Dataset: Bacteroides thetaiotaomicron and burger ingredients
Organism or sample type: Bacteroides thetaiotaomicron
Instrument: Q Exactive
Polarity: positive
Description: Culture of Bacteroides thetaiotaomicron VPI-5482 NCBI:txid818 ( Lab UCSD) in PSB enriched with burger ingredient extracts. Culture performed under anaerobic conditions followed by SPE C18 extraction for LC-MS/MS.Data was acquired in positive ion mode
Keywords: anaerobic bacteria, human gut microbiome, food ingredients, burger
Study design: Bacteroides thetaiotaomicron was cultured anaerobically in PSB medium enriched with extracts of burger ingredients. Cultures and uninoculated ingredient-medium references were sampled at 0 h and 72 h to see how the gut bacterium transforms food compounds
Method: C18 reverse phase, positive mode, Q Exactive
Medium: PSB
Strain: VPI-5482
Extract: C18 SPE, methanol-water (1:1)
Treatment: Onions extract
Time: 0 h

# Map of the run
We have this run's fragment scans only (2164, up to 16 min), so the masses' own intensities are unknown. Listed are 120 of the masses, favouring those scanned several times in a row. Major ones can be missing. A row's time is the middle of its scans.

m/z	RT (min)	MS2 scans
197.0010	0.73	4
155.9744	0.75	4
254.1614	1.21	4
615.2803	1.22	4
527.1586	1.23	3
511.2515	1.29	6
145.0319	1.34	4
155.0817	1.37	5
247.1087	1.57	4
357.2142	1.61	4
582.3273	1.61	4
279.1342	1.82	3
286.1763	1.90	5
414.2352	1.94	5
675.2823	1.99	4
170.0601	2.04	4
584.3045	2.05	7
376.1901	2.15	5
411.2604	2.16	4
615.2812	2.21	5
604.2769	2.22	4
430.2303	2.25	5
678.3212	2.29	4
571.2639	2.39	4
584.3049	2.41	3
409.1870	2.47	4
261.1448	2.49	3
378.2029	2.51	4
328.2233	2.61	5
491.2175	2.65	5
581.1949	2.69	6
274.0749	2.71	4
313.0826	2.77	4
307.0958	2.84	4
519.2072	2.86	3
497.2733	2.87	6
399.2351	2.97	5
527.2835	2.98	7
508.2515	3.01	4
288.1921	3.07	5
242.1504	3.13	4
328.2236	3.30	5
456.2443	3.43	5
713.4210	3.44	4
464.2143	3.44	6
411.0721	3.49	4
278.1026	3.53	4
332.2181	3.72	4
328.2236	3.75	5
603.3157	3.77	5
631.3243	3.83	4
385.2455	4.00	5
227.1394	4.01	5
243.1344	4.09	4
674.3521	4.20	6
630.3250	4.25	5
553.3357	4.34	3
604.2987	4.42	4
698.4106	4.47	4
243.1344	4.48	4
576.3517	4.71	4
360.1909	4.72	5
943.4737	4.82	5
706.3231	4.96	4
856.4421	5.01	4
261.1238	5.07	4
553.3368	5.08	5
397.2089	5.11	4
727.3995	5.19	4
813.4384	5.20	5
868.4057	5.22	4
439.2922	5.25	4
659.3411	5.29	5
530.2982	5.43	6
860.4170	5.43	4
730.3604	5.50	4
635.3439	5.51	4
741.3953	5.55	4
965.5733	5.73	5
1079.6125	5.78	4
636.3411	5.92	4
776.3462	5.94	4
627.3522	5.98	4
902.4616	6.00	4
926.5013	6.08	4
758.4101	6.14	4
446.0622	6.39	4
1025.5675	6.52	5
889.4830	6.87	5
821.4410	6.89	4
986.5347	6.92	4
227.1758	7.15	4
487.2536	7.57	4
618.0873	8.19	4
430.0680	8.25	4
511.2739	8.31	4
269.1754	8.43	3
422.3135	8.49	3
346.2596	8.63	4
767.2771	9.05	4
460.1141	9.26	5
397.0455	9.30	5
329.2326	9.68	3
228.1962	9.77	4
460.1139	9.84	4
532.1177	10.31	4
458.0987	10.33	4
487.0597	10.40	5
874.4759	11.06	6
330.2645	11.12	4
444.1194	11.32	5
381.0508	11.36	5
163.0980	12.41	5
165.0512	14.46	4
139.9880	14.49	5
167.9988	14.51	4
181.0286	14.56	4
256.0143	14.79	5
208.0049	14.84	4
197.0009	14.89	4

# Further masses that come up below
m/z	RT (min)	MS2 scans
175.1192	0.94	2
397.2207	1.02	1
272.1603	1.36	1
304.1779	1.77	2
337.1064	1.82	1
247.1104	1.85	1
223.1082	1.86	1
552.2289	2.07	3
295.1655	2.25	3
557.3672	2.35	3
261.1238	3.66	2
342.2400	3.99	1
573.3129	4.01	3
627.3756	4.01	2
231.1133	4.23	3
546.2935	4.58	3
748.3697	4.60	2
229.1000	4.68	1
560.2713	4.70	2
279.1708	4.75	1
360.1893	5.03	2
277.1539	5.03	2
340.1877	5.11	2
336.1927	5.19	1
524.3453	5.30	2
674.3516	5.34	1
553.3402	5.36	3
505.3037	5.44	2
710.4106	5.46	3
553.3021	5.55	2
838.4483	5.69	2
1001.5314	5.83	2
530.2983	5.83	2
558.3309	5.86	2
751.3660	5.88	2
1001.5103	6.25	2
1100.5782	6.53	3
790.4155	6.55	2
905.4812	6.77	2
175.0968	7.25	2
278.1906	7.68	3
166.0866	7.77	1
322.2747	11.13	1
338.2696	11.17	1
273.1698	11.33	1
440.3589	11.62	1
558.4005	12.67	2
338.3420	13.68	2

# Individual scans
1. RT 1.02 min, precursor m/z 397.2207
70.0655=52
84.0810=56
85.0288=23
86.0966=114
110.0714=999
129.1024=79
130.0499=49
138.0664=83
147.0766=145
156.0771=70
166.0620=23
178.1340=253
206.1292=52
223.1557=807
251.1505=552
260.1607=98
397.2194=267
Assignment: [M+H]+ of C17H28N6O5; a weak lead is CC(C)CC(NC(=O)C(N)Cc1cnc[nH]1)C(=O)NC(CCC(N)=O)C(=O)O or something close to it. Confidence 0.51. Likely class: Polypeptides.
Ranked candidates for C17H28N6O5 [M+H]+:
CC(C)CC(NC(=O)C(N)Cc1cnc[nH]1)C(=O)NC(CCC(N)=O)C(=O)O (0.06)
CCC(C)C(NC(=O)C(N)Cc1cnc[nH]1)C(=O)NC(CCC(N)=O)C(=O)O (0.04)
none of these (0.90)
Fragment ions:
397.2194 C17H29N6O5+ (precursor)
260.1607 C11H22N3O4+
251.1505 C12H19N4O2+
223.1557 C11H19N4O+
206.1292 C11H16N3O+
178.1340 C10H16N3+
156.0771 C6H10N3O2+
147.0766 C5H11N2O3+
138.0664 C6H8N3O+
130.0499 C5H8NO3+
129.1024 C6H13N2O+
110.0714 C5H8N3+
86.0966 C5H12N+
84.0810 C5H10N+
70.0655 C4H8N+

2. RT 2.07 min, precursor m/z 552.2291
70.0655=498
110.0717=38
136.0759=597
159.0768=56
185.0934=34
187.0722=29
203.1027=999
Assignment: [M+H]+ of C24H33N5O10; a weak lead is CC(NC(=O)C(N)CC(=O)O)C(=O)NC(Cc1ccc(O)cc1)C(=O)N1CCCC1C(=O)NC(CO)C(=O)O or something close to it. Confidence 0.52. Likely class: Polypeptides.
Ranked candidates for C24H33N5O10 [M+H]+:
CC(NC(=O)C(N)CC(=O)O)C(=O)NC(Cc1ccc(O)cc1)C(=O)N1CCCC1C(=O)NC(CO)C(=O)O (0.24)
NCC(=O)NC(CCC(=O)O)C(=O)NC(Cc1ccc(O)cc1)C(=O)N1CCCC1C(=O)NC(CO)C(=O)O (in silico) (0.03)
none of these (0.73)
Fragment ions:
203.1027 C8H15N2O4+
159.0768 C6H11N2O3+
136.0759 C8H10NO+
70.0655 C4H8N+

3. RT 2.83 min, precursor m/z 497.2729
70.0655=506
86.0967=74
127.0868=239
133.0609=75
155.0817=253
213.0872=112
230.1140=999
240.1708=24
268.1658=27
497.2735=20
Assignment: [M+H]+ of C22H36N6O7; a weak lead is CCC(C)C(NC(=O)C1CCCN1C(=O)CN)C(=O)N1CCCC1C(=O)NC(CC(N)=O)C(=O)O or something close to it. Confidence 0.52. Likely class: Polypeptides.
Ranked candidates for C22H36N6O7 [M+H]+:
CCC(C)C(NC(=O)C1CCCN1C(=O)CN)C(=O)N1CCCC1C(=O)NC(CC(N)=O)C(=O)O (0.20)
CC(C)CC(NC(=O)C1CCCN1C(=O)CN)C(=O)N1CCCC1C(=O)NC(CC(N)=O)C(=O)O (in silico) (0.06)
none of these (0.74)
Fragment ions:
497.2735 C22H37N6O7+ (precursor)
230.1140 C9H16N3O4+
213.0872 C9H13N2O4+
155.0817 C7H11N2O2+
133.0609 C4H9N2O3+
127.0868 C6H11N2O+
86.0967 C5H12N+
70.0655 C4H8N+

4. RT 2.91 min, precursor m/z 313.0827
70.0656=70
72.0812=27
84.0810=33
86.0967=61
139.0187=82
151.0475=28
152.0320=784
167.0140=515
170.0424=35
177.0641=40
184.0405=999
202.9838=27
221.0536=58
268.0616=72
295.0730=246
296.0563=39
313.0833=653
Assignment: [M+Na]+ of C11H18N2O5S, probably Glutamyl-S-allylcysteine, C=CCSCC(NC(=O)CCC(N)C(=O)O)C(=O)O. Confidence 0.85. Likely class: Carboxylic acids and derivatives.
Ranked candidates for C11H18N2O5S [M+Na]+:
Glutamyl-S-allylcysteine, C=CCSCC(NC(=O)CCC(N)C(=O)O)C(=O)O (0.85)
none of these (0.15)
Fragment ions:
313.0833 C11H18N2NaO5S+ (precursor)
295.0730 C11H16N2NaO4S+ (loss of H2O)
268.0616 C10H15NNaO4S+ (loss of CH3NO)
221.0536 C8H10N2NaO4+ (loss of C3H8OS)
184.0405 C6H11NNaO2S+
177.0641 C7H10N2NaO2+
167.0140 C6H8NaO2S+
152.0320 C5H7NNaO3+
86.0967 C5H12N+
70.0656 C4H8N+

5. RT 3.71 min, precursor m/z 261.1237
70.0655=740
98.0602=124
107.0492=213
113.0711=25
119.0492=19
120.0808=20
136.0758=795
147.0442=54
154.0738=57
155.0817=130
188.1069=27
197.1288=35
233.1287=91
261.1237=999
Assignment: Level 2: cyclo(tyrosyl-prolyl) | C14H16N2O3 | [M+H]+ | O=C1C(Cc2ccc(O)cc2)N=C(O)C2CCCN12. Belongs to Organic acids and derivatives / Carboxylic acids and derivatives.
Fragment ions:
261.1237 C14H17N2O3+ (precursor)
233.1287 C13H17N2O2+ (loss of CO)
188.1069 C12H14NO+ (loss of C2H3NO2)
155.0817 C7H11N2O2+
147.0442 C9H7O2+
136.0758 C8H10NO+ tyrosine immonium
119.0492 C8H7O+
113.0711 C5H9N2O+
107.0492 C7H7O+ hydroxybenzyl
98.0602 C5H8NO+
70.0655 C4H8N+ pyrrolinium (proline/pyrrolidine immonium)

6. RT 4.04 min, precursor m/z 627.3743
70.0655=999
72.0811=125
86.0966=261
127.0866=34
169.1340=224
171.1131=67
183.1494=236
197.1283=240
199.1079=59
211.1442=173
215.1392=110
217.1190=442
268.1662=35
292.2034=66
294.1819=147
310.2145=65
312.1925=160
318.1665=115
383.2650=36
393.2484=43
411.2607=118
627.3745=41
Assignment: [M+H]+ of C29H50N6O9; a weak lead is CCC(C)C(NC(=O)C1CCCN1C(=O)C(N)C(C)C)C(=O)NC(C(=O)N1CCCC1C(=O)NC(C(=O)O)C(C)O)C(C)O or something close to it. Confidence 0.52. Likely class: Polypeptides.
Ranked candidates for C29H50N6O9 [M+H]+:
CCC(C)C(NC(=O)C1CCCN1C(=O)C(N)C(C)C)C(=O)NC(C(=O)N1CCCC1C(=O)NC(C(=O)O)C(C)O)C(C)O (0.12)
CC(C)CC(NC(=O)C1CCCN1C(=O)C(N)C(C)C)C(=O)NC(C(=O)N1CCCC1C(=O)NC(C(=O)O)C(C)O)C(C)O (in silico) (0.03)
none of these (0.85)
Fragment ions:
627.3745 C29H51N6O9+ (precursor)
393.2484 C19H37O8+
318.1665 C13H24N3O6+
312.1925 C15H26N3O4+
294.1819 C15H24N3O3+
215.1392 C10H19N2O3+
211.1442 C11H19N2O2+
199.1079 C9H15N2O3+
197.1283 C10H17N2O2+
183.1494 C10H19N2O+
171.1131 C8H15N2O2+
169.1340 C9H17N2O+
86.0966 C5H12N+
72.0811 C4H10N+
70.0655 C4H8N+

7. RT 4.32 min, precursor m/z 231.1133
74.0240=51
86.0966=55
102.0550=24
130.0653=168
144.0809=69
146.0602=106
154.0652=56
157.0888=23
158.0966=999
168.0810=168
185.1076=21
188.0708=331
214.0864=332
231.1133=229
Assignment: C13H14N2O2, seen as [M+H]+. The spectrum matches Tetrahydroharman-3-carboxylic acid, CC1NC(C(=O)O)Cc2c1[nH]c1ccccc21 (MSI level 2). Class: Alkaloids and derivatives / Harmala alkaloids.
Fragment ions:
231.1133 C13H15N2O2+ (precursor)
214.0864 C13H12NO2+ (loss of NH3)
188.0708 C11H10NO2+ (loss of C2H5N)
185.1076 C12H13N2+ (loss of CH2O2)
168.0810 C12H10N+ (loss of CH5NO2)
158.0966 C11H12N+ (loss of C2H3NO2)
154.0652 C11H8N+ (loss of C2H7NO2)
146.0602 C9H8NO+ (loss of C4H7NO)
144.0809 C10H10N+ (loss of C3H5NO2)
130.0653 C9H8N+ indolylmethyl (quinolinium)
102.0550 C4H8NO2+
74.0240 C2H4NO2+

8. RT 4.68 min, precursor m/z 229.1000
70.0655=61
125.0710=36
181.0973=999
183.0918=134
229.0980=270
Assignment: [M+H]+ of C10H16N2O2S; a weak lead is cyclo(methionylpropyl), CSCCC1NC(=O)C2CCCN2C1=O or something close to it. Confidence 0.58.
Fragment ions:
181.0973 C9H13N2O2+ (loss of CH4S)
70.0655 C4H8N+

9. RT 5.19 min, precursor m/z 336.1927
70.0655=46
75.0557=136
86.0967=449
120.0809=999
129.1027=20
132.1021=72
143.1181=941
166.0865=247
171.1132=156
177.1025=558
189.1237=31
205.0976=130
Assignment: [M+H]+ of C17H25N3O4; a weak lead is Gly-Leu-Phe, CC(C)CC(NC(=O)CN)C(=O)NC(Cc1ccccc1)C(=O)O or something close to it. Confidence 0.52. Likely class: Carboxylic acids and derivatives.
Ranked candidates for C17H25N3O4 [M+H]+:
Gly-Leu-Phe, CC(C)CC(NC(=O)CN)C(=O)NC(Cc1ccccc1)C(=O)O (0.29)
Gly-Phe-Leu, CC(C)CC(NC(=O)C(Cc1ccccc1)NC(=O)CN)C(=O)O (0.05)
Gly-Phe-Ile, CCC(C)C(NC(=O)C(Cc1ccccc1)NC(=O)CN)C(=O)O (0.05)
Gly-Ile-Phe, CCC(C)C(NC(=O)CN)C(=O)NC(Cc1ccccc1)C(=O)O (0.05)
none of these (0.56)
Fragment ions:
205.0976 C11H13N2O2+
177.1025 C10H13N2O+
171.1132 C8H15N2O2+
166.0865 C9H12NO2+
143.1181 C7H15N2O+
132.1021 C6H14NO2+
120.0809 C8H10N+
86.0967 C5H12N+
75.0557 C2H7N2O+
70.0655 C4H8N+

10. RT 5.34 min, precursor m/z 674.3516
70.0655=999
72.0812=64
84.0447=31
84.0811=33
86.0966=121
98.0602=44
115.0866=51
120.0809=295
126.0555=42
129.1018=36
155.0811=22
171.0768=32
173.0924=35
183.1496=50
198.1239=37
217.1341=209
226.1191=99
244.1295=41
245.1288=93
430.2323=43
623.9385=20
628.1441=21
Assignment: [M+H]+ of C32H47N7O9; a weak lead is CC(C)C(NC(=O)C(CO)NC(=O)C(CCC(N)=O)NC(=O)C1CCCN1C(=O)C1CCCN1C(=O)C(N)Cc1ccccc1)C(=O)O or something close to it. Confidence 0.69. Likely class: Polypeptides.
Fragment ions:
245.1288 C14H17N2O2+
244.1295 C10H18N3O4+
226.1191 C10H16N3O3+
217.1341 C13H17N2O+
183.1496 C10H19N2O+
126.0555 C6H8NO2+
120.0809 C8H10N+
115.0866 C5H11N2O+
98.0602 C5H8NO+
86.0966 C5H12N+
72.0812 C4H10N+
70.0655 C4H8N+

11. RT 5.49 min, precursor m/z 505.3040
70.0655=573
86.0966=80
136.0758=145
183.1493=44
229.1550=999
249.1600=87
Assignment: [M+H]+ of C26H40N4O6; a weak lead is CCC(C)C(NC(=O)C1CCCN1C(=O)C(NC(=O)C(N)Cc1ccc(O)cc1)C(C)CC)C(=O)O or something close to it. Confidence 0.53.
Fragment ions:
249.1600 C14H21N2O2+
229.1550 C11H21N2O3+
183.1493 C10H19N2O+
136.0758 C8H10NO+
86.0966 C5H12N+
70.0655 C4H8N+

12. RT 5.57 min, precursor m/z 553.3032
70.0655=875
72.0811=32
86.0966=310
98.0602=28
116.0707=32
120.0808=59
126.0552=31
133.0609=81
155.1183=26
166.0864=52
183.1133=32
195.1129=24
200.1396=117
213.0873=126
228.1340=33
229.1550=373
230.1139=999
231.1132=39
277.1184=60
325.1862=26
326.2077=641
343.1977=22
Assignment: [2M+H]+ of C15H20N2O3; a weak lead is Cyclo(Tyr-Leu), CC(C)CC1NC(=O)C(Cc2ccc(O)cc2)NC1=O or something close to it. This ion alone may not settle the call. Confidence 0.68.
Fragment ions:
326.2077 C16H28N3O4+
277.1184 C14H17N2O4+
230.1139 C9H16N3O4+
229.1550 C11H21N2O3+
213.0873 C9H13N2O4+
200.1396 C9H18N3O2+
166.0864 C9H12NO2+
133.0609 C4H9N2O3+
120.0808 C8H10N+
86.0966 C5H12N+
70.0655 C4H8N+

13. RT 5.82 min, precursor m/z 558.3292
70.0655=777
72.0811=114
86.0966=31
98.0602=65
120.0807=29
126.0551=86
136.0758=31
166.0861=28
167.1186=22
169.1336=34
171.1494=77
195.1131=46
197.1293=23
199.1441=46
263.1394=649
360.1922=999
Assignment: [M+H]+ of C29H43N5O6; probably CC(C)C(N)C(=O)NC(C(=O)N1CCCC1C(=O)N1CCCC1C(=O)NC(Cc1ccccc1)C(=O)O)C(C)C or a near isomer. Confidence 0.78. Likely class: Polypeptides.
Fragment ions:
360.1922 C19H26N3O4+
263.1394 C14H19N2O3+
199.1441 C10H19N2O2+
195.1131 C10H15N2O2+
171.1494 C9H19N2O+
126.0551 C6H8NO2+
98.0602 C5H8NO+
72.0811 C4H10N+
70.0655 C4H8N+

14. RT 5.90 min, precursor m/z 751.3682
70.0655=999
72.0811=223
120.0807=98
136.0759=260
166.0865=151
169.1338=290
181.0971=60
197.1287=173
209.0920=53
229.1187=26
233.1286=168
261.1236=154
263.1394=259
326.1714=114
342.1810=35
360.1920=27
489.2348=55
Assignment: [M+H]+ of C38H50N6O10; a weak lead is CC(C)C(NC(=O)C1CCCN1C(=O)C(N)Cc1ccc(O)cc1)C(=O)NC(CCC(=O)O)C(=O)N1CCCC1C(=O)NC(Cc1ccccc1)C(=O)O or something close to it. Confidence 0.63. Likely class: Carboxylic acids and derivatives.
Fragment ions:
489.2348 C24H33N4O7+
326.1714 C15H24N3O5+
263.1394 C14H19N2O3+
261.1236 C14H17N2O3+
233.1286 C13H17N2O2+
209.0920 C10H13N2O3+
197.1287 C10H17N2O2+
181.0971 C9H13N2O2+
169.1338 C9H17N2O+
166.0865 C9H12NO2+
136.0759 C8H10NO+
120.0807 C8H10N+
72.0811 C4H10N+
70.0655 C4H8N+

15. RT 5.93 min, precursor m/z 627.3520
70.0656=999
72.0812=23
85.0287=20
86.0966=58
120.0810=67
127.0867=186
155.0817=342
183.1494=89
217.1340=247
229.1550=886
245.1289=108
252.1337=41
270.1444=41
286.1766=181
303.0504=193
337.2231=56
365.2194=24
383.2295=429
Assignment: [M+H]+ of C32H46N6O7; probably Isoleucine, L-prolyl-phenylalanyl-prolylglycyl-prolyl-, CCC(C)C(NC(=O)C1CCCN1C(=O)CNC(=O)C1CCCN1C(=O)C(Cc1ccccc1)NC(=O)C1CCCN1)C(=O)O or a near isomer. Confidence 0.74. Likely class: Polypeptides.
Fragment ions:
383.2295 C18H31N4O5+
303.0504 C15H11O7+
286.1766 C13H24N3O4+
270.1444 C12H20N3O4+
252.1337 C12H18N3O3+
245.1289 C14H17N2O2+
229.1550 C11H21N2O3+
217.1340 C13H17N2O+
183.1494 C10H19N2O+
155.0817 C7H11N2O2+
127.0867 C6H11N2O+
120.0810 C8H10N+
86.0966 C5H12N+
70.0656 C4H8N+

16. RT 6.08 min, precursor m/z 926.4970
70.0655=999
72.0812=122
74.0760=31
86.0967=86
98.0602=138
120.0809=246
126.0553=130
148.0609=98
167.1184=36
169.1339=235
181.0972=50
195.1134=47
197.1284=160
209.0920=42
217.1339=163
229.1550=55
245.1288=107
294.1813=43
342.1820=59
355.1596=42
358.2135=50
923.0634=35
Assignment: [M+H]+ of C45H67N9O12; a weak lead is CCC(C)C(NC(=O)C(Cc1ccccc1)NC(=O)C1CCCN1C(=O)C1CCCN1C(=O)C(N)C(C)C)C(=O)NC(CCC(N)=O)C(=O)N1CCCC1C(=O)NC(CCC(=O)O)C(=O)O or something close to it. Confidence 0.52.
Ranked candidates for C45H67N9O12 [M+H]+:
CCC(C)C(NC(=O)C(Cc1ccccc1)NC(=O)C1CCCN1C(=O)C1CCCN1C(=O)C(N)C(C)C)C(=O)NC(CCC(N)=O)C(=O)N1CCCC1C(=O)NC(CCC(=O)O)C(=O)O (0.15)
CC(C)CC(NC(=O)C(Cc1ccccc1)NC(=O)C1CCCN1C(=O)C1CCCN1C(=O)C(N)C(C)C)C(=O)NC(CCC(N)=O)C(=O)N1CCCC1C(=O)NC(CCC(=O)O)C(=O)O (in silico) (0.04)
none of these (0.81)
Fragment ions:
358.2135 C20H28N3O3+
355.1596 C14H27O10+
342.1820 C19H24N3O3+
294.1813 C15H24N3O3+
245.1288 C14H17N2O2+
229.1550 C11H21N2O3+
217.1339 C13H17N2O+
209.0920 C10H13N2O3+
197.1284 C10H17N2O2+
195.1134 C10H15N2O2+
181.0972 C9H13N2O2+
169.1339 C9H17N2O+
148.0609 C5H10NO4+
126.0553 C6H8NO2+
120.0809 C8H10N+
98.0602 C5H8NO+
86.0967 C5H12N+
72.0812 C4H10N+
70.0655 C4H8N+

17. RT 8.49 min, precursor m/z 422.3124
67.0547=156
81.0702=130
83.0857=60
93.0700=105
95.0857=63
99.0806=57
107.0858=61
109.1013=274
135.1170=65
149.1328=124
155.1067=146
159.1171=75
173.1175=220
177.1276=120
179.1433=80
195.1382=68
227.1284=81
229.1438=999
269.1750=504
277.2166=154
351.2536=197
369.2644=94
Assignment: Probably MG 18:1;O3, C21H40O7, as [M+NH4]+. Confidence 0.73.
Fragment ions:
369.2644 C21H37O5+ (loss of 2 H2O + NH3)
351.2536 C21H35O4+
277.2166 C18H29O2+
229.1438 C12H21O4+
227.1284 C12H19O4+
195.1382 C12H19O2+
179.1433 C12H19O+
177.1276 C12H17O+
173.1175 C9H17O3+
159.1171 C12H15+
155.1067 C9H15O2+
149.1328 C11H17+
135.1170 C10H15+
109.1013 C8H13+
107.0858 C8H11+
99.0806 C6H11O+
95.0857 C7H11+
93.0700 C7H9+
83.0857 C6H11+
81.0702 C6H9+
67.0547 C5H7+

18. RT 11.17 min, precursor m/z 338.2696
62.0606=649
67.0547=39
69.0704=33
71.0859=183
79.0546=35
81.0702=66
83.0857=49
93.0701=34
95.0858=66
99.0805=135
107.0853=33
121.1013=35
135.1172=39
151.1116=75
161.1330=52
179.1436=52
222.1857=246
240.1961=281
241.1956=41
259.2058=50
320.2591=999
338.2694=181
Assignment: Probably NAE 18:3;O, C20H35NO3, as [M+H]+. Confidence 0.81.
Fragment ions:
338.2694 C20H36NO3+ (precursor)
320.2591 C20H34NO2+ (loss of H2O)
259.2058 C18H27O+
241.1956 C18H25+
240.1961 C14H26NO2+ (loss of C6H10O)
222.1857 C14H24NO+
179.1436 C12H19O+
161.1330 C12H17+
151.1116 C10H15O+
99.0805 C6H11O+
95.0858 C7H11+
83.0857 C6H11+
81.0702 C6H9+
71.0859 C5H11+
62.0606 C2H8NO+

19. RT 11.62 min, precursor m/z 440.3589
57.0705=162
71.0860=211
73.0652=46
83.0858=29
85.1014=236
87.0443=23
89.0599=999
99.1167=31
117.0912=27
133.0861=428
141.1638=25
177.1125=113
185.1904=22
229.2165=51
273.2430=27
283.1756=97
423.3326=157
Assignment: [M+NH4]+ of C22H46O7; a weak lead is CCCCCCCCCCOCCOCCOCCOCCOCCOCCO or something close to it. Confidence 0.64. Likely class: Organooxygen compounds.
Fragment ions:
423.3326 C22H47O7+ (loss of NH3)
283.1756 C12H27O7+
229.2165 C14H29O2+
177.1125 C8H17O4+
133.0861 C6H13O3+
89.0599 C4H9O2+
85.1014 C6H13+
73.0652 C4H9O+
71.0860 C5H11+
57.0705 C4H9+

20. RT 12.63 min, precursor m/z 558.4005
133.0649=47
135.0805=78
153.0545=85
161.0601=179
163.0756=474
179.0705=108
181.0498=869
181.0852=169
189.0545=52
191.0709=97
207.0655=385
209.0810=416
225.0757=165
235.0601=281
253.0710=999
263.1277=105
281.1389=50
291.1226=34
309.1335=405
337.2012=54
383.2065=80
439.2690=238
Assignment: [M+NH4]+ of C30H52O8; a weak lead is tetrapentyl cyclohexane-1,2,4,5-tetracarboxylate, CCCCCOC(=O)C1CC(C(=O)OCCCCC)C(C(=O)OCCCCC)CC1C(=O)OCCCCC or something close to it. Confidence 0.51. Likely class: Carboxylic acids and derivatives.
Fragment ions:
281.1389 C15H21O5+
263.1277 C15H19O4+
253.0710 C12H13O6+
235.0601 C12H11O5+
225.0757 C11H13O5+
209.0810 C11H13O4+
207.0655 C11H11O4+
191.0709 C11H11O3+
189.0545 C11H9O3+
181.0852 C10H13O3+
181.0498 C9H9O4+
179.0705 C10H11O3+
163.0756 C10H11O2+
161.0601 C10H9O2+
153.0545 C8H9O3+
135.0805 C9H11O+
133.0649 C9H9O+

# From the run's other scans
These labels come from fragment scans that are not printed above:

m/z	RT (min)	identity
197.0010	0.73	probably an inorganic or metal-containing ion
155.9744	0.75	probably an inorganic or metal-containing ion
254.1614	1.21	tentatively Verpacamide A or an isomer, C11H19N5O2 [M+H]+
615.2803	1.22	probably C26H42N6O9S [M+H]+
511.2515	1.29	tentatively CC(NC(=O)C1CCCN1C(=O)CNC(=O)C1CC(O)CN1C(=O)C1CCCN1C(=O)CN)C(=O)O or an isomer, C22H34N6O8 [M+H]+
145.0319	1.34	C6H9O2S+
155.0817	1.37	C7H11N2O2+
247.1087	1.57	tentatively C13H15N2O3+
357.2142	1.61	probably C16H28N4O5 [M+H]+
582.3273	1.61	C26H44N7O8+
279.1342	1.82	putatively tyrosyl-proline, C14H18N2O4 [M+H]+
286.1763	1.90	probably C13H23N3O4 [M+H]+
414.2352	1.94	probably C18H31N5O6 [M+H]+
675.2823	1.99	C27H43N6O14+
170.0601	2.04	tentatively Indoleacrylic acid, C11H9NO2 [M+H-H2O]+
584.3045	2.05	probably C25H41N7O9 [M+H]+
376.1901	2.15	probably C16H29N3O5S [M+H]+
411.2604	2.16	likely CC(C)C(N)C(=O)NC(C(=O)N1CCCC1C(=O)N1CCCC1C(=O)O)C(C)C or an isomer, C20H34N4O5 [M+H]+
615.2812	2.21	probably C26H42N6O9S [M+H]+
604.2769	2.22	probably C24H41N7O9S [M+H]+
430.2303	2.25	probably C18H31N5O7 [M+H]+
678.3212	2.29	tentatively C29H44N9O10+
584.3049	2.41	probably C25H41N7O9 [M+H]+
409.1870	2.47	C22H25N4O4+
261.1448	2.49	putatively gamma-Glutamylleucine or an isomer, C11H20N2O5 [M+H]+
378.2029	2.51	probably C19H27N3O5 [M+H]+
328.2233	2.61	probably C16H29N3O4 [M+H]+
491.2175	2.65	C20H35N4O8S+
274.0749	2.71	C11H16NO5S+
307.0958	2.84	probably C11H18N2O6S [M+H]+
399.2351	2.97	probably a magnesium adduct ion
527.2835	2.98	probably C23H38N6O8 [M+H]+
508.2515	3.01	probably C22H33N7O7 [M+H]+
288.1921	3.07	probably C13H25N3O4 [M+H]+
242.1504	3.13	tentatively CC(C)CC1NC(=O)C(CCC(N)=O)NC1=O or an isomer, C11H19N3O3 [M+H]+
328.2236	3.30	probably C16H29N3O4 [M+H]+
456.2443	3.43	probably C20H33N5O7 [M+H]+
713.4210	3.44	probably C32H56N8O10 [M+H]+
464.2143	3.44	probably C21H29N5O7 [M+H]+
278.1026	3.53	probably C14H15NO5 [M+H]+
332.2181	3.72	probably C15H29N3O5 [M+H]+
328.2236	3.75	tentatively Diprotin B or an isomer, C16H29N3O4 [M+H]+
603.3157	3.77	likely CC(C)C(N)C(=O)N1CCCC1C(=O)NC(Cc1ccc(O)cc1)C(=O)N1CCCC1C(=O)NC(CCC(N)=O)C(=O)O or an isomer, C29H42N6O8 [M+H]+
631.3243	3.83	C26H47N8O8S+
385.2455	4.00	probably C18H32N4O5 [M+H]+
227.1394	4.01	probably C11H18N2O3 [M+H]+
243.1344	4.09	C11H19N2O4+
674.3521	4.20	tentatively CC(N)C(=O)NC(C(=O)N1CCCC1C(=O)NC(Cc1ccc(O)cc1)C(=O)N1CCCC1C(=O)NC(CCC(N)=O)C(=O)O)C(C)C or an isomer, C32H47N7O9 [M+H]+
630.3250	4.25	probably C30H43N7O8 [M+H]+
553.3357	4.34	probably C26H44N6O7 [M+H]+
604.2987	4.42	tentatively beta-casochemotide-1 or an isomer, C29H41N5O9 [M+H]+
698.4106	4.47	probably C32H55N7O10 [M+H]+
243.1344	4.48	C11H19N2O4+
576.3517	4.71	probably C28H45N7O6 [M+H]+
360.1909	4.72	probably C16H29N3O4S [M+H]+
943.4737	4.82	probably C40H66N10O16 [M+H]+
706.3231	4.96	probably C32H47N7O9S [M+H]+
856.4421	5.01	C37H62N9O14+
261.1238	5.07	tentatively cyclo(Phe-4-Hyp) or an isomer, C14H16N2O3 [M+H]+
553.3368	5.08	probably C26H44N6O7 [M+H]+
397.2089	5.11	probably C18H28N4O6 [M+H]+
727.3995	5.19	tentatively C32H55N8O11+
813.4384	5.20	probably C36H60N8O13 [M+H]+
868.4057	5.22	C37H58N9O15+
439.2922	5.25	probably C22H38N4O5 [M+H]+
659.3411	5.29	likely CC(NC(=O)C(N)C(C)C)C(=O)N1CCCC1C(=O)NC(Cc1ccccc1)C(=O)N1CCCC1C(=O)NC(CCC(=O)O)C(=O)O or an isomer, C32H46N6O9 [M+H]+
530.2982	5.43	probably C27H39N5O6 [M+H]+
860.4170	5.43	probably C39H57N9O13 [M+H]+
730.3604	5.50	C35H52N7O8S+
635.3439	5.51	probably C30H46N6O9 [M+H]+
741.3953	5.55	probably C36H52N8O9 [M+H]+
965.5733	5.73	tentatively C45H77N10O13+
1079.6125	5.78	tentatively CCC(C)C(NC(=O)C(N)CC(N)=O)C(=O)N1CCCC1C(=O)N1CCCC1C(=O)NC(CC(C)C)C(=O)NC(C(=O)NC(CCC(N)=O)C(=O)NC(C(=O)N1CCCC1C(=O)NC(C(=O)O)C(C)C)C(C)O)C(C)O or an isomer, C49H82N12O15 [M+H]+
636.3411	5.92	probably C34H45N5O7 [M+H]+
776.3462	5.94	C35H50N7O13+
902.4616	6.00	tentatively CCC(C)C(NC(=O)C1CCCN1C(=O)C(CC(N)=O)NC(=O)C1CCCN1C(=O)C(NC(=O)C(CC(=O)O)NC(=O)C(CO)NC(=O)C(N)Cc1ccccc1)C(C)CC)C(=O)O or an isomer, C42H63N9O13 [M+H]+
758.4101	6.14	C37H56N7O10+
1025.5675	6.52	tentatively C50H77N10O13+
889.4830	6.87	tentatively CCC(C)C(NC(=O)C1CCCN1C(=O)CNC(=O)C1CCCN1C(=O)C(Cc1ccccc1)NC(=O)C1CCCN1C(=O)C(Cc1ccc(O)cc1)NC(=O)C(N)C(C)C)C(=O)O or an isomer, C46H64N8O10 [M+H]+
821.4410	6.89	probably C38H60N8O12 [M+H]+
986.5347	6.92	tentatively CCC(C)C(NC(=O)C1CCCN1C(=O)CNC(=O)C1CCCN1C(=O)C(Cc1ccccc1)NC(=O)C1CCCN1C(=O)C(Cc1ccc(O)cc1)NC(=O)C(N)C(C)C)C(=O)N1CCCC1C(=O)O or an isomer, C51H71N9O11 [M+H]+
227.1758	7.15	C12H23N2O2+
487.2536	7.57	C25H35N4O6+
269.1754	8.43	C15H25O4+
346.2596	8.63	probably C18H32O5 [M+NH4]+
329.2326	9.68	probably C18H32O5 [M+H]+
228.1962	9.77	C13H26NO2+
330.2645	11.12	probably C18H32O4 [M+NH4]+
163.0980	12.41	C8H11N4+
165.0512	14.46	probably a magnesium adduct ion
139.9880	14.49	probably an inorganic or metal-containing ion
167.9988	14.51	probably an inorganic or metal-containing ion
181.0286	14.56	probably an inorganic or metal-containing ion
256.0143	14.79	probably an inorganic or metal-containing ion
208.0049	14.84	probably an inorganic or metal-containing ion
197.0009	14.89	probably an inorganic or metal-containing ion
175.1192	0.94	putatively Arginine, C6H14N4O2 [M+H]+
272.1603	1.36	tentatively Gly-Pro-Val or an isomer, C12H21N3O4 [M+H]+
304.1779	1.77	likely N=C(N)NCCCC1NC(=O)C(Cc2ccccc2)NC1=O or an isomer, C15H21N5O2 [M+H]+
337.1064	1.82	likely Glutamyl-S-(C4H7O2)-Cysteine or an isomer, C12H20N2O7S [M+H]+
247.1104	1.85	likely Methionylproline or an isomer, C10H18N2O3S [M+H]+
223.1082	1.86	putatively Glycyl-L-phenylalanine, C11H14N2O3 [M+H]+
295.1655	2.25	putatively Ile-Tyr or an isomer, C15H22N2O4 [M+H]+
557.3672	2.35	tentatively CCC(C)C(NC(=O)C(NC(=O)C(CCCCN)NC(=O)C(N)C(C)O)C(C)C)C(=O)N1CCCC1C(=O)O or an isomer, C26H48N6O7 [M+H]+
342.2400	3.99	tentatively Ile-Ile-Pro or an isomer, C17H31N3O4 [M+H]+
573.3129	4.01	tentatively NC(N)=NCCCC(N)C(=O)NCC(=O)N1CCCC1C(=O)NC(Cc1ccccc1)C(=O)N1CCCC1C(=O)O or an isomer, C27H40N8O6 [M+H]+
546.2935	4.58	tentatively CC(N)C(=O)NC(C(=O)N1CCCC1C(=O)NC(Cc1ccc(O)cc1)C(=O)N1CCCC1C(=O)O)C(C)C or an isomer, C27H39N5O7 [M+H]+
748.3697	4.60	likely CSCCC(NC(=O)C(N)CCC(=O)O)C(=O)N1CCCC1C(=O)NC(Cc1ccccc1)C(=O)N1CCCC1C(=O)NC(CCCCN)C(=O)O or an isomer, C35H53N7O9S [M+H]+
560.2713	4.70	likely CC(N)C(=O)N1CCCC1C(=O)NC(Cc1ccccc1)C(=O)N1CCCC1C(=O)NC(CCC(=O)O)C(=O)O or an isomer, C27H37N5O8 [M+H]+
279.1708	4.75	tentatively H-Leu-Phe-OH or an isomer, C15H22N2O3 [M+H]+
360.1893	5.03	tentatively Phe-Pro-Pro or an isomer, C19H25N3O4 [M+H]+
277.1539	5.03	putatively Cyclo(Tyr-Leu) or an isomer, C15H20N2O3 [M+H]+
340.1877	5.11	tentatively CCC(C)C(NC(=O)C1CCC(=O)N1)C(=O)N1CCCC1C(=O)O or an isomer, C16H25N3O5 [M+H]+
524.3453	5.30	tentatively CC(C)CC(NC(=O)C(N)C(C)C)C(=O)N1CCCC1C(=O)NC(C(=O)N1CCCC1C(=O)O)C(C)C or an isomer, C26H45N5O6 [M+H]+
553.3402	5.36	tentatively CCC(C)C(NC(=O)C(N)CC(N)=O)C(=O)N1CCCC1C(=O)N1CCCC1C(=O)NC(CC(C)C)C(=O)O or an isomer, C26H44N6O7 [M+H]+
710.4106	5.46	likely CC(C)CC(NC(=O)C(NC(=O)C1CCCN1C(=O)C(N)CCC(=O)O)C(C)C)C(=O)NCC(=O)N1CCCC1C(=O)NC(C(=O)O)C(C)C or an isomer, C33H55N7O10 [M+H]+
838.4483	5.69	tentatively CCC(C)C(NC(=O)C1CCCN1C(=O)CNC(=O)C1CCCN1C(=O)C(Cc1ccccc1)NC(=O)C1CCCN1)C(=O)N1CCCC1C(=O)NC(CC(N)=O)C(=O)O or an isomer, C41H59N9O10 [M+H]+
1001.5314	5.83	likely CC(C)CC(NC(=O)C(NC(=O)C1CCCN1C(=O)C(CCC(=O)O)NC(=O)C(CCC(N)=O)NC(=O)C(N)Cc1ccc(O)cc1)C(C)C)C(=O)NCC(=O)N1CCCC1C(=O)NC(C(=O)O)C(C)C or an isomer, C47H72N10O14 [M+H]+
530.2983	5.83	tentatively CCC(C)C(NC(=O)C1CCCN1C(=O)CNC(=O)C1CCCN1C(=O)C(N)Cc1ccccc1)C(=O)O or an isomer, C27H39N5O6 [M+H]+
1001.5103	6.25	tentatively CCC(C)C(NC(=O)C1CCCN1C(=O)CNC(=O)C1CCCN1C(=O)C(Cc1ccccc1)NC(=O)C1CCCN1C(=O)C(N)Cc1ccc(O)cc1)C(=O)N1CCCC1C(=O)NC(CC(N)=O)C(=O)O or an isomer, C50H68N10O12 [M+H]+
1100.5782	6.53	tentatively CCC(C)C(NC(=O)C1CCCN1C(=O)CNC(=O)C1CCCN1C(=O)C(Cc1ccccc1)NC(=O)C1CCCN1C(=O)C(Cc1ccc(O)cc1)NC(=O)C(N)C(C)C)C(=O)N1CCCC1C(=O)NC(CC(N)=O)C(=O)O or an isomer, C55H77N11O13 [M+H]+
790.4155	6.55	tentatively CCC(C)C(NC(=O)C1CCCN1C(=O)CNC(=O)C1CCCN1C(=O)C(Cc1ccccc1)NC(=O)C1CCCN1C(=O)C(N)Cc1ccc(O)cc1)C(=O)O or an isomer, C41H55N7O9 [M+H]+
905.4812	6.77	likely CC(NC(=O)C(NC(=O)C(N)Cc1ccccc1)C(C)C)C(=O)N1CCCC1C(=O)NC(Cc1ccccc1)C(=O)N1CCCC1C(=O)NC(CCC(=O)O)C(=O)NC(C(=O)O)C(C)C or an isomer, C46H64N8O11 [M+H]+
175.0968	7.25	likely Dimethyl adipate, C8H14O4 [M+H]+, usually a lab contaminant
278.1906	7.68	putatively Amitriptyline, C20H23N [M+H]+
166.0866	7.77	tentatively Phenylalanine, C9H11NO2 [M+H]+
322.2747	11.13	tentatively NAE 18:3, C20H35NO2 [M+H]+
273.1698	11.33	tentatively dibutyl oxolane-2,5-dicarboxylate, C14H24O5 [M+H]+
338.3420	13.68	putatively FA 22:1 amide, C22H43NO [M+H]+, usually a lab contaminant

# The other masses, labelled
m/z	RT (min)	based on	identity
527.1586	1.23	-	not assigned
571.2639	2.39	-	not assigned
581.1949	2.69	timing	probably [2M+H]+ of the molecule that gives 313.0826 (likely Glutamyl-S-allylcysteine)
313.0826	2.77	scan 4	likely Glutamyl-S-allylcysteine, C11H18N2O5S [M+Na]+
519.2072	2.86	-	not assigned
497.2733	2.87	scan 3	tentatively CCC(C)C(NC(=O)C1CCCN1C(=O)CN)C(=O)N1CCCC1C(=O)NC(CC(N)=O)C(=O)O or an isomer, C22H36N6O7 [M+H]+
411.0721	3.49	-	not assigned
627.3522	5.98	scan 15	likely Isoleucine, L-prolyl-phenylalanyl-prolylglycyl-prolyl- or an isomer, C32H46N6O7 [M+H]+
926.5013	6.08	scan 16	tentatively CCC(C)C(NC(=O)C(Cc1ccccc1)NC(=O)C1CCCN1C(=O)C1CCCN1C(=O)C(N)C(C)C)C(=O)NC(CCC(N)=O)C(=O)N1CCCC1C(=O)NC(CCC(=O)O)C(=O)O or an isomer, C45H67N9O12 [M+H]+
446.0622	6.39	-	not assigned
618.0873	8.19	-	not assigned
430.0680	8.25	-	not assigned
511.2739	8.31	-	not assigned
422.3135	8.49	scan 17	likely MG 18:1;O3, C21H40O7 [M+NH4]+
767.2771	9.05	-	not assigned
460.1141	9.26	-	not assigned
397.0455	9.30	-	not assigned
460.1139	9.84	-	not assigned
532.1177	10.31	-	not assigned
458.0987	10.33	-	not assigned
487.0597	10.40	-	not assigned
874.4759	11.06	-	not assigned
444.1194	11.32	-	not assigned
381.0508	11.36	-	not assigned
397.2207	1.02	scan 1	tentatively CC(C)CC(NC(=O)C(N)Cc1cnc[nH]1)C(=O)NC(CCC(N)=O)C(=O)O or an isomer, C17H28N6O5 [M+H]+
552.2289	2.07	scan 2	tentatively CC(NC(=O)C(N)CC(=O)O)C(=O)NC(Cc1ccc(O)cc1)C(=O)N1CCCC1C(=O)NC(CO)C(=O)O or an isomer, C24H33N5O10 [M+H]+
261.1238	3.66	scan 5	putatively cyclo(tyrosyl-prolyl), C14H16N2O3 [M+H]+
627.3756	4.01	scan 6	tentatively CCC(C)C(NC(=O)C1CCCN1C(=O)C(N)C(C)C)C(=O)NC(C(=O)N1CCCC1C(=O)NC(C(=O)O)C(C)O)C(C)O or an isomer, C29H50N6O9 [M+H]+
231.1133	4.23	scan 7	putatively Tetrahydroharman-3-carboxylic acid, C13H14N2O2 [M+H]+
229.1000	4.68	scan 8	tentatively cyclo(methionylpropyl) or an isomer, C10H16N2O2S [M+H]+
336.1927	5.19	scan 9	tentatively Gly-Leu-Phe or an isomer, C17H25N3O4 [M+H]+
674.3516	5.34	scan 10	tentatively CC(C)C(NC(=O)C(CO)NC(=O)C(CCC(N)=O)NC(=O)C1CCCN1C(=O)C1CCCN1C(=O)C(N)Cc1ccccc1)C(=O)O or an isomer, C32H47N7O9 [M+H]+
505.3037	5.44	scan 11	tentatively CCC(C)C(NC(=O)C1CCCN1C(=O)C(NC(=O)C(N)Cc1ccc(O)cc1)C(C)CC)C(=O)O or an isomer, C26H40N4O6 [M+H]+
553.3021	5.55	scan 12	tentatively Cyclo(Tyr-Leu) or an isomer, C15H20N2O3 [2M+H]+
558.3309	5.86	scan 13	likely CC(C)C(N)C(=O)NC(C(=O)N1CCCC1C(=O)N1CCCC1C(=O)NC(Cc1ccccc1)C(=O)O)C(C)C or an isomer, C29H43N5O6 [M+H]+
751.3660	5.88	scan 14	tentatively CC(C)C(NC(=O)C1CCCN1C(=O)C(N)Cc1ccc(O)cc1)C(=O)NC(CCC(=O)O)C(=O)N1CCCC1C(=O)NC(Cc1ccccc1)C(=O)O or an isomer, C38H50N6O10 [M+H]+
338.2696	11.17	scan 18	likely NAE 18:3;O, C20H35NO3 [M+H]+
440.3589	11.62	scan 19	tentatively CCCCCCCCCCOCCOCCOCCOCCOCCOCCO or an isomer, C22H46O7 [M+NH4]+, usually a lab contaminant
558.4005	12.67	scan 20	tentatively tetrapentyl cyclohexane-1,2,4,5-tetracarboxylate or an isomer, C30H52O8 [M+NH4]+, usually a lab contaminant

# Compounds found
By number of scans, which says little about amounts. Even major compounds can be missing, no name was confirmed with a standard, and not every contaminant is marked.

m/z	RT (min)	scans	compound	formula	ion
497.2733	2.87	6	tentatively CCC(C)C(NC(=O)C1CCCN1C(=O)CN)C(=O)N1CCCC1C(=O)NC(CC(N)=O)C(=O)O or an isomer	C22H36N6O7	[M+H]+
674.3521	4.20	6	tentatively CC(N)C(=O)NC(C(=O)N1CCCC1C(=O)NC(Cc1ccc(O)cc1)C(=O)N1CCCC1C(=O)NC(CCC(N)=O)C(=O)O)C(C)C or an isomer	C32H47N7O9	[M+H]+
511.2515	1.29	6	tentatively CC(NC(=O)C1CCCN1C(=O)CNC(=O)C1CC(O)CN1C(=O)C1CCCN1C(=O)CN)C(=O)O or an isomer	C22H34N6O8	[M+H]+
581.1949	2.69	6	likely Glutamyl-S-allylcysteine	C11H18N2O5S	probably [2M+H]+
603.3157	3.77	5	likely CC(C)C(N)C(=O)N1CCCC1C(=O)NC(Cc1ccc(O)cc1)C(=O)N1CCCC1C(=O)NC(CCC(N)=O)C(=O)O or an isomer	C29H42N6O8	[M+H]+
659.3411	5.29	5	likely CC(NC(=O)C(N)C(C)C)C(=O)N1CCCC1C(=O)NC(Cc1ccccc1)C(=O)N1CCCC1C(=O)NC(CCC(=O)O)C(=O)O or an isomer	C32H46N6O9	[M+H]+
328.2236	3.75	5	tentatively Diprotin B or an isomer	C16H29N3O4	[M+H]+
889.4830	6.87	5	tentatively CCC(C)C(NC(=O)C1CCCN1C(=O)CNC(=O)C1CCCN1C(=O)C(Cc1ccccc1)NC(=O)C1CCCN1C(=O)C(Cc1ccc(O)cc1)NC(=O)C(N)C(C)C)C(=O)O or an isomer	C46H64N8O10	[M+H]+
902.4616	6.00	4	tentatively CCC(C)C(NC(=O)C1CCCN1C(=O)C(CC(N)=O)NC(=O)C1CCCN1C(=O)C(NC(=O)C(CC(=O)O)NC(=O)C(CO)NC(=O)C(N)Cc1ccccc1)C(C)CC)C(=O)O or an isomer	C42H63N9O13	[M+H]+
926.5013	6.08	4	tentatively CCC(C)C(NC(=O)C(Cc1ccccc1)NC(=O)C1CCCN1C(=O)C1CCCN1C(=O)C(N)C(C)C)C(=O)NC(CCC(N)=O)C(=O)N1CCCC1C(=O)NC(CCC(=O)O)C(=O)O or an isomer	C45H67N9O12	[M+H]+
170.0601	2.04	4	tentatively Indoleacrylic acid	C11H9NO2	[M+H-H2O]+
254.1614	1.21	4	tentatively Verpacamide A or an isomer	C11H19N5O2	[M+H]+
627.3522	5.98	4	likely Isoleucine, L-prolyl-phenylalanyl-prolylglycyl-prolyl- or an isomer	C32H46N6O7	[M+H]+
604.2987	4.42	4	tentatively beta-casochemotide-1 or an isomer	C29H41N5O9	[M+H]+
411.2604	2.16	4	likely CC(C)C(N)C(=O)NC(C(=O)N1CCCC1C(=O)N1CCCC1C(=O)O)C(C)C or an isomer	C20H34N4O5	[M+H]+
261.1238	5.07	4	tentatively cyclo(Phe-4-Hyp) or an isomer	C14H16N2O3	[M+H]+
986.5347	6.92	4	tentatively CCC(C)C(NC(=O)C1CCCN1C(=O)CNC(=O)C1CCCN1C(=O)C(Cc1ccccc1)NC(=O)C1CCCN1C(=O)C(Cc1ccc(O)cc1)NC(=O)C(N)C(C)C)C(=O)N1CCCC1C(=O)O or an isomer	C51H71N9O11	[M+H]+
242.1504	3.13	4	tentatively CC(C)CC1NC(=O)C(CCC(N)=O)NC1=O or an isomer	C11H19N3O3	[M+H]+
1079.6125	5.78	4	tentatively CCC(C)C(NC(=O)C(N)CC(N)=O)C(=O)N1CCCC1C(=O)N1CCCC1C(=O)NC(CC(C)C)C(=O)NC(C(=O)NC(CCC(N)=O)C(=O)NC(C(=O)N1CCCC1C(=O)NC(C(=O)O)C(C)C)C(C)O)C(C)O or an isomer	C49H82N12O15	[M+H]+
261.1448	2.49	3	putatively gamma-Glutamylleucine or an isomer	C11H20N2O5	[M+H]+
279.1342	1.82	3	putatively tyrosyl-proline	C14H18N2O4	[M+H]+
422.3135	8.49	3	likely MG 18:1;O3	C21H40O7	[M+NH4]+
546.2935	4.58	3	tentatively CC(N)C(=O)NC(C(=O)N1CCCC1C(=O)NC(Cc1ccc(O)cc1)C(=O)N1CCCC1C(=O)O)C(C)C or an isomer	C27H39N5O7	[M+H]+
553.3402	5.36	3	tentatively CCC(C)C(NC(=O)C(N)CC(N)=O)C(=O)N1CCCC1C(=O)N1CCCC1C(=O)NC(CC(C)C)C(=O)O or an isomer	C26H44N6O7	[M+H]+
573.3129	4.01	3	tentatively NC(N)=NCCCC(N)C(=O)NCC(=O)N1CCCC1C(=O)NC(Cc1ccccc1)C(=O)N1CCCC1C(=O)O or an isomer	C27H40N8O6	[M+H]+
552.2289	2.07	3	tentatively CC(NC(=O)C(N)CC(=O)O)C(=O)NC(Cc1ccc(O)cc1)C(=O)N1CCCC1C(=O)NC(CO)C(=O)O or an isomer	C24H33N5O10	[M+H]+
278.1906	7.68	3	putatively Amitriptyline	C20H23N	[M+H]+
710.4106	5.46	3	likely CC(C)CC(NC(=O)C(NC(=O)C1CCCN1C(=O)C(N)CCC(=O)O)C(C)C)C(=O)NCC(=O)N1CCCC1C(=O)NC(C(=O)O)C(C)C or an isomer	C33H55N7O10	[M+H]+
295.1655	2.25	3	putatively Ile-Tyr or an isomer	C15H22N2O4	[M+H]+
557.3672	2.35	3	tentatively CCC(C)C(NC(=O)C(NC(=O)C(CCCCN)NC(=O)C(N)C(C)O)C(C)C)C(=O)N1CCCC1C(=O)O or an isomer	C26H48N6O7	[M+H]+
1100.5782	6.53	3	tentatively CCC(C)C(NC(=O)C1CCCN1C(=O)CNC(=O)C1CCCN1C(=O)C(Cc1ccccc1)NC(=O)C1CCCN1C(=O)C(Cc1ccc(O)cc1)NC(=O)C(N)C(C)C)C(=O)N1CCCC1C(=O)NC(CC(N)=O)C(=O)O or an isomer	C55H77N11O13	[M+H]+
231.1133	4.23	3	putatively Tetrahydroharman-3-carboxylic acid	C13H14N2O2	[M+H]+
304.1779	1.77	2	likely N=C(N)NCCCC1NC(=O)C(Cc2ccccc2)NC1=O or an isomer	C15H21N5O2	[M+H]+
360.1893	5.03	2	tentatively Phe-Pro-Pro or an isomer	C19H25N3O4	[M+H]+
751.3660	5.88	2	tentatively CC(C)C(NC(=O)C1CCCN1C(=O)C(N)Cc1ccc(O)cc1)C(=O)NC(CCC(=O)O)C(=O)N1CCCC1C(=O)NC(Cc1ccccc1)C(=O)O or an isomer	C38H50N6O10	[M+H]+
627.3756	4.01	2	tentatively CCC(C)C(NC(=O)C1CCCN1C(=O)C(N)C(C)C)C(=O)NC(C(=O)N1CCCC1C(=O)NC(C(=O)O)C(C)O)C(C)O or an isomer	C29H50N6O9	[M+H]+
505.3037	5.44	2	tentatively CCC(C)C(NC(=O)C1CCCN1C(=O)C(NC(=O)C(N)Cc1ccc(O)cc1)C(C)CC)C(=O)O or an isomer	C26H40N4O6	[M+H]+
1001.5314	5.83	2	likely CC(C)CC(NC(=O)C(NC(=O)C1CCCN1C(=O)C(CCC(=O)O)NC(=O)C(CCC(N)=O)NC(=O)C(N)Cc1ccc(O)cc1)C(C)C)C(=O)NCC(=O)N1CCCC1C(=O)NC(C(=O)O)C(C)C or an isomer	C47H72N10O14	[M+H]+
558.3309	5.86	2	likely CC(C)C(N)C(=O)NC(C(=O)N1CCCC1C(=O)N1CCCC1C(=O)NC(Cc1ccccc1)C(=O)O)C(C)C or an isomer	C29H43N5O6	[M+H]+
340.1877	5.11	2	tentatively CCC(C)C(NC(=O)C1CCC(=O)N1)C(=O)N1CCCC1C(=O)O or an isomer	C16H25N3O5	[M+H]+
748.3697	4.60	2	likely CSCCC(NC(=O)C(N)CCC(=O)O)C(=O)N1CCCC1C(=O)NC(Cc1ccccc1)C(=O)N1CCCC1C(=O)NC(CCCCN)C(=O)O or an isomer	C35H53N7O9S	[M+H]+
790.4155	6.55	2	tentatively CCC(C)C(NC(=O)C1CCCN1C(=O)CNC(=O)C1CCCN1C(=O)C(Cc1ccccc1)NC(=O)C1CCCN1C(=O)C(N)Cc1ccc(O)cc1)C(=O)O or an isomer	C41H55N7O9	[M+H]+
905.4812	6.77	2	likely CC(NC(=O)C(NC(=O)C(N)Cc1ccccc1)C(C)C)C(=O)N1CCCC1C(=O)NC(Cc1ccccc1)C(=O)N1CCCC1C(=O)NC(CCC(=O)O)C(=O)NC(C(=O)O)C(C)C or an isomer	C46H64N8O11	[M+H]+
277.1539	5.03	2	putatively Cyclo(Tyr-Leu) or an isomer	C15H20N2O3	[M+H]+
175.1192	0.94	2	putatively Arginine	C6H14N4O2	[M+H]+
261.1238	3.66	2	putatively cyclo(tyrosyl-prolyl)	C14H16N2O3	[M+H]+
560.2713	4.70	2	likely CC(N)C(=O)N1CCCC1C(=O)NC(Cc1ccccc1)C(=O)N1CCCC1C(=O)NC(CCC(=O)O)C(=O)O or an isomer	C27H37N5O8	[M+H]+
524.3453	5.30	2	tentatively CC(C)CC(NC(=O)C(N)C(C)C)C(=O)N1CCCC1C(=O)NC(C(=O)N1CCCC1C(=O)O)C(C)C or an isomer	C26H45N5O6	[M+H]+
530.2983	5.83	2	tentatively CCC(C)C(NC(=O)C1CCCN1C(=O)CNC(=O)C1CCCN1C(=O)C(N)Cc1ccccc1)C(=O)O or an isomer	C27H39N5O6	[M+H]+
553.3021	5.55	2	tentatively Cyclo(Tyr-Leu) or an isomer	C15H20N2O3	[2M+H]+
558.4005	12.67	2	tentatively tetrapentyl cyclohexane-1,2,4,5-tetracarboxylate or an isomer, usually a lab contaminant	C30H52O8	[M+NH4]+
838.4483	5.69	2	tentatively CCC(C)C(NC(=O)C1CCCN1C(=O)CNC(=O)C1CCCN1C(=O)C(Cc1ccccc1)NC(=O)C1CCCN1)C(=O)N1CCCC1C(=O)NC(CC(N)=O)C(=O)O or an isomer	C41H59N9O10	[M+H]+
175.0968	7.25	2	likely Dimethyl adipate, usually a lab contaminant	C8H14O4	[M+H]+
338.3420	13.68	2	putatively FA 22:1 amide, usually a lab contaminant	C22H43NO	[M+H]+
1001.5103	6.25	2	tentatively CCC(C)C(NC(=O)C1CCCN1C(=O)CNC(=O)C1CCCN1C(=O)C(Cc1ccccc1)NC(=O)C1CCCN1C(=O)C(N)Cc1ccc(O)cc1)C(=O)N1CCCC1C(=O)NC(CC(N)=O)C(=O)O or an isomer	C50H68N10O12	[M+H]+
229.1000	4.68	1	tentatively cyclo(methionylpropyl) or an isomer	C10H16N2O2S	[M+H]+
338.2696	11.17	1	likely NAE 18:3;O	C20H35NO3	[M+H]+
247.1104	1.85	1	likely Methionylproline or an isomer	C10H18N2O3S	[M+H]+
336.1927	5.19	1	tentatively Gly-Leu-Phe or an isomer	C17H25N3O4	[M+H]+
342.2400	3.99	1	tentatively Ile-Ile-Pro or an isomer	C17H31N3O4	[M+H]+
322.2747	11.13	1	tentatively NAE 18:3	C20H35NO2	[M+H]+
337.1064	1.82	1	likely Glutamyl-S-(C4H7O2)-Cysteine or an isomer	C12H20N2O7S	[M+H]+
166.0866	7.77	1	tentatively Phenylalanine	C9H11NO2	[M+H]+
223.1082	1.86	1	putatively Glycyl-L-phenylalanine	C11H14N2O3	[M+H]+
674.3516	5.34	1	tentatively CC(C)C(NC(=O)C(CO)NC(=O)C(CCC(N)=O)NC(=O)C1CCCN1C(=O)C1CCCN1C(=O)C(N)Cc1ccccc1)C(=O)O or an isomer	C32H47N7O9	[M+H]+
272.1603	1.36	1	tentatively Gly-Pro-Val or an isomer	C12H21N3O4	[M+H]+
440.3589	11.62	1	tentatively CCCCCCCCCCOCCOCCOCCOCCOCCOCCO or an isomer, usually a lab contaminant	C22H46O7	[M+NH4]+
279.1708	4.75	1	tentatively H-Leu-Phe-OH or an isomer	C15H22N2O3	[M+H]+
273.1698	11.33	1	tentatively dibutyl oxolane-2,5-dicarboxylate	C14H24O5	[M+H]+
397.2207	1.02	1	tentatively CC(C)CC(NC(=O)C(N)Cc1cnc[nH]1)C(=O)NC(CCC(N)=O)C(=O)O or an isomer	C17H28N6O5	[M+H]+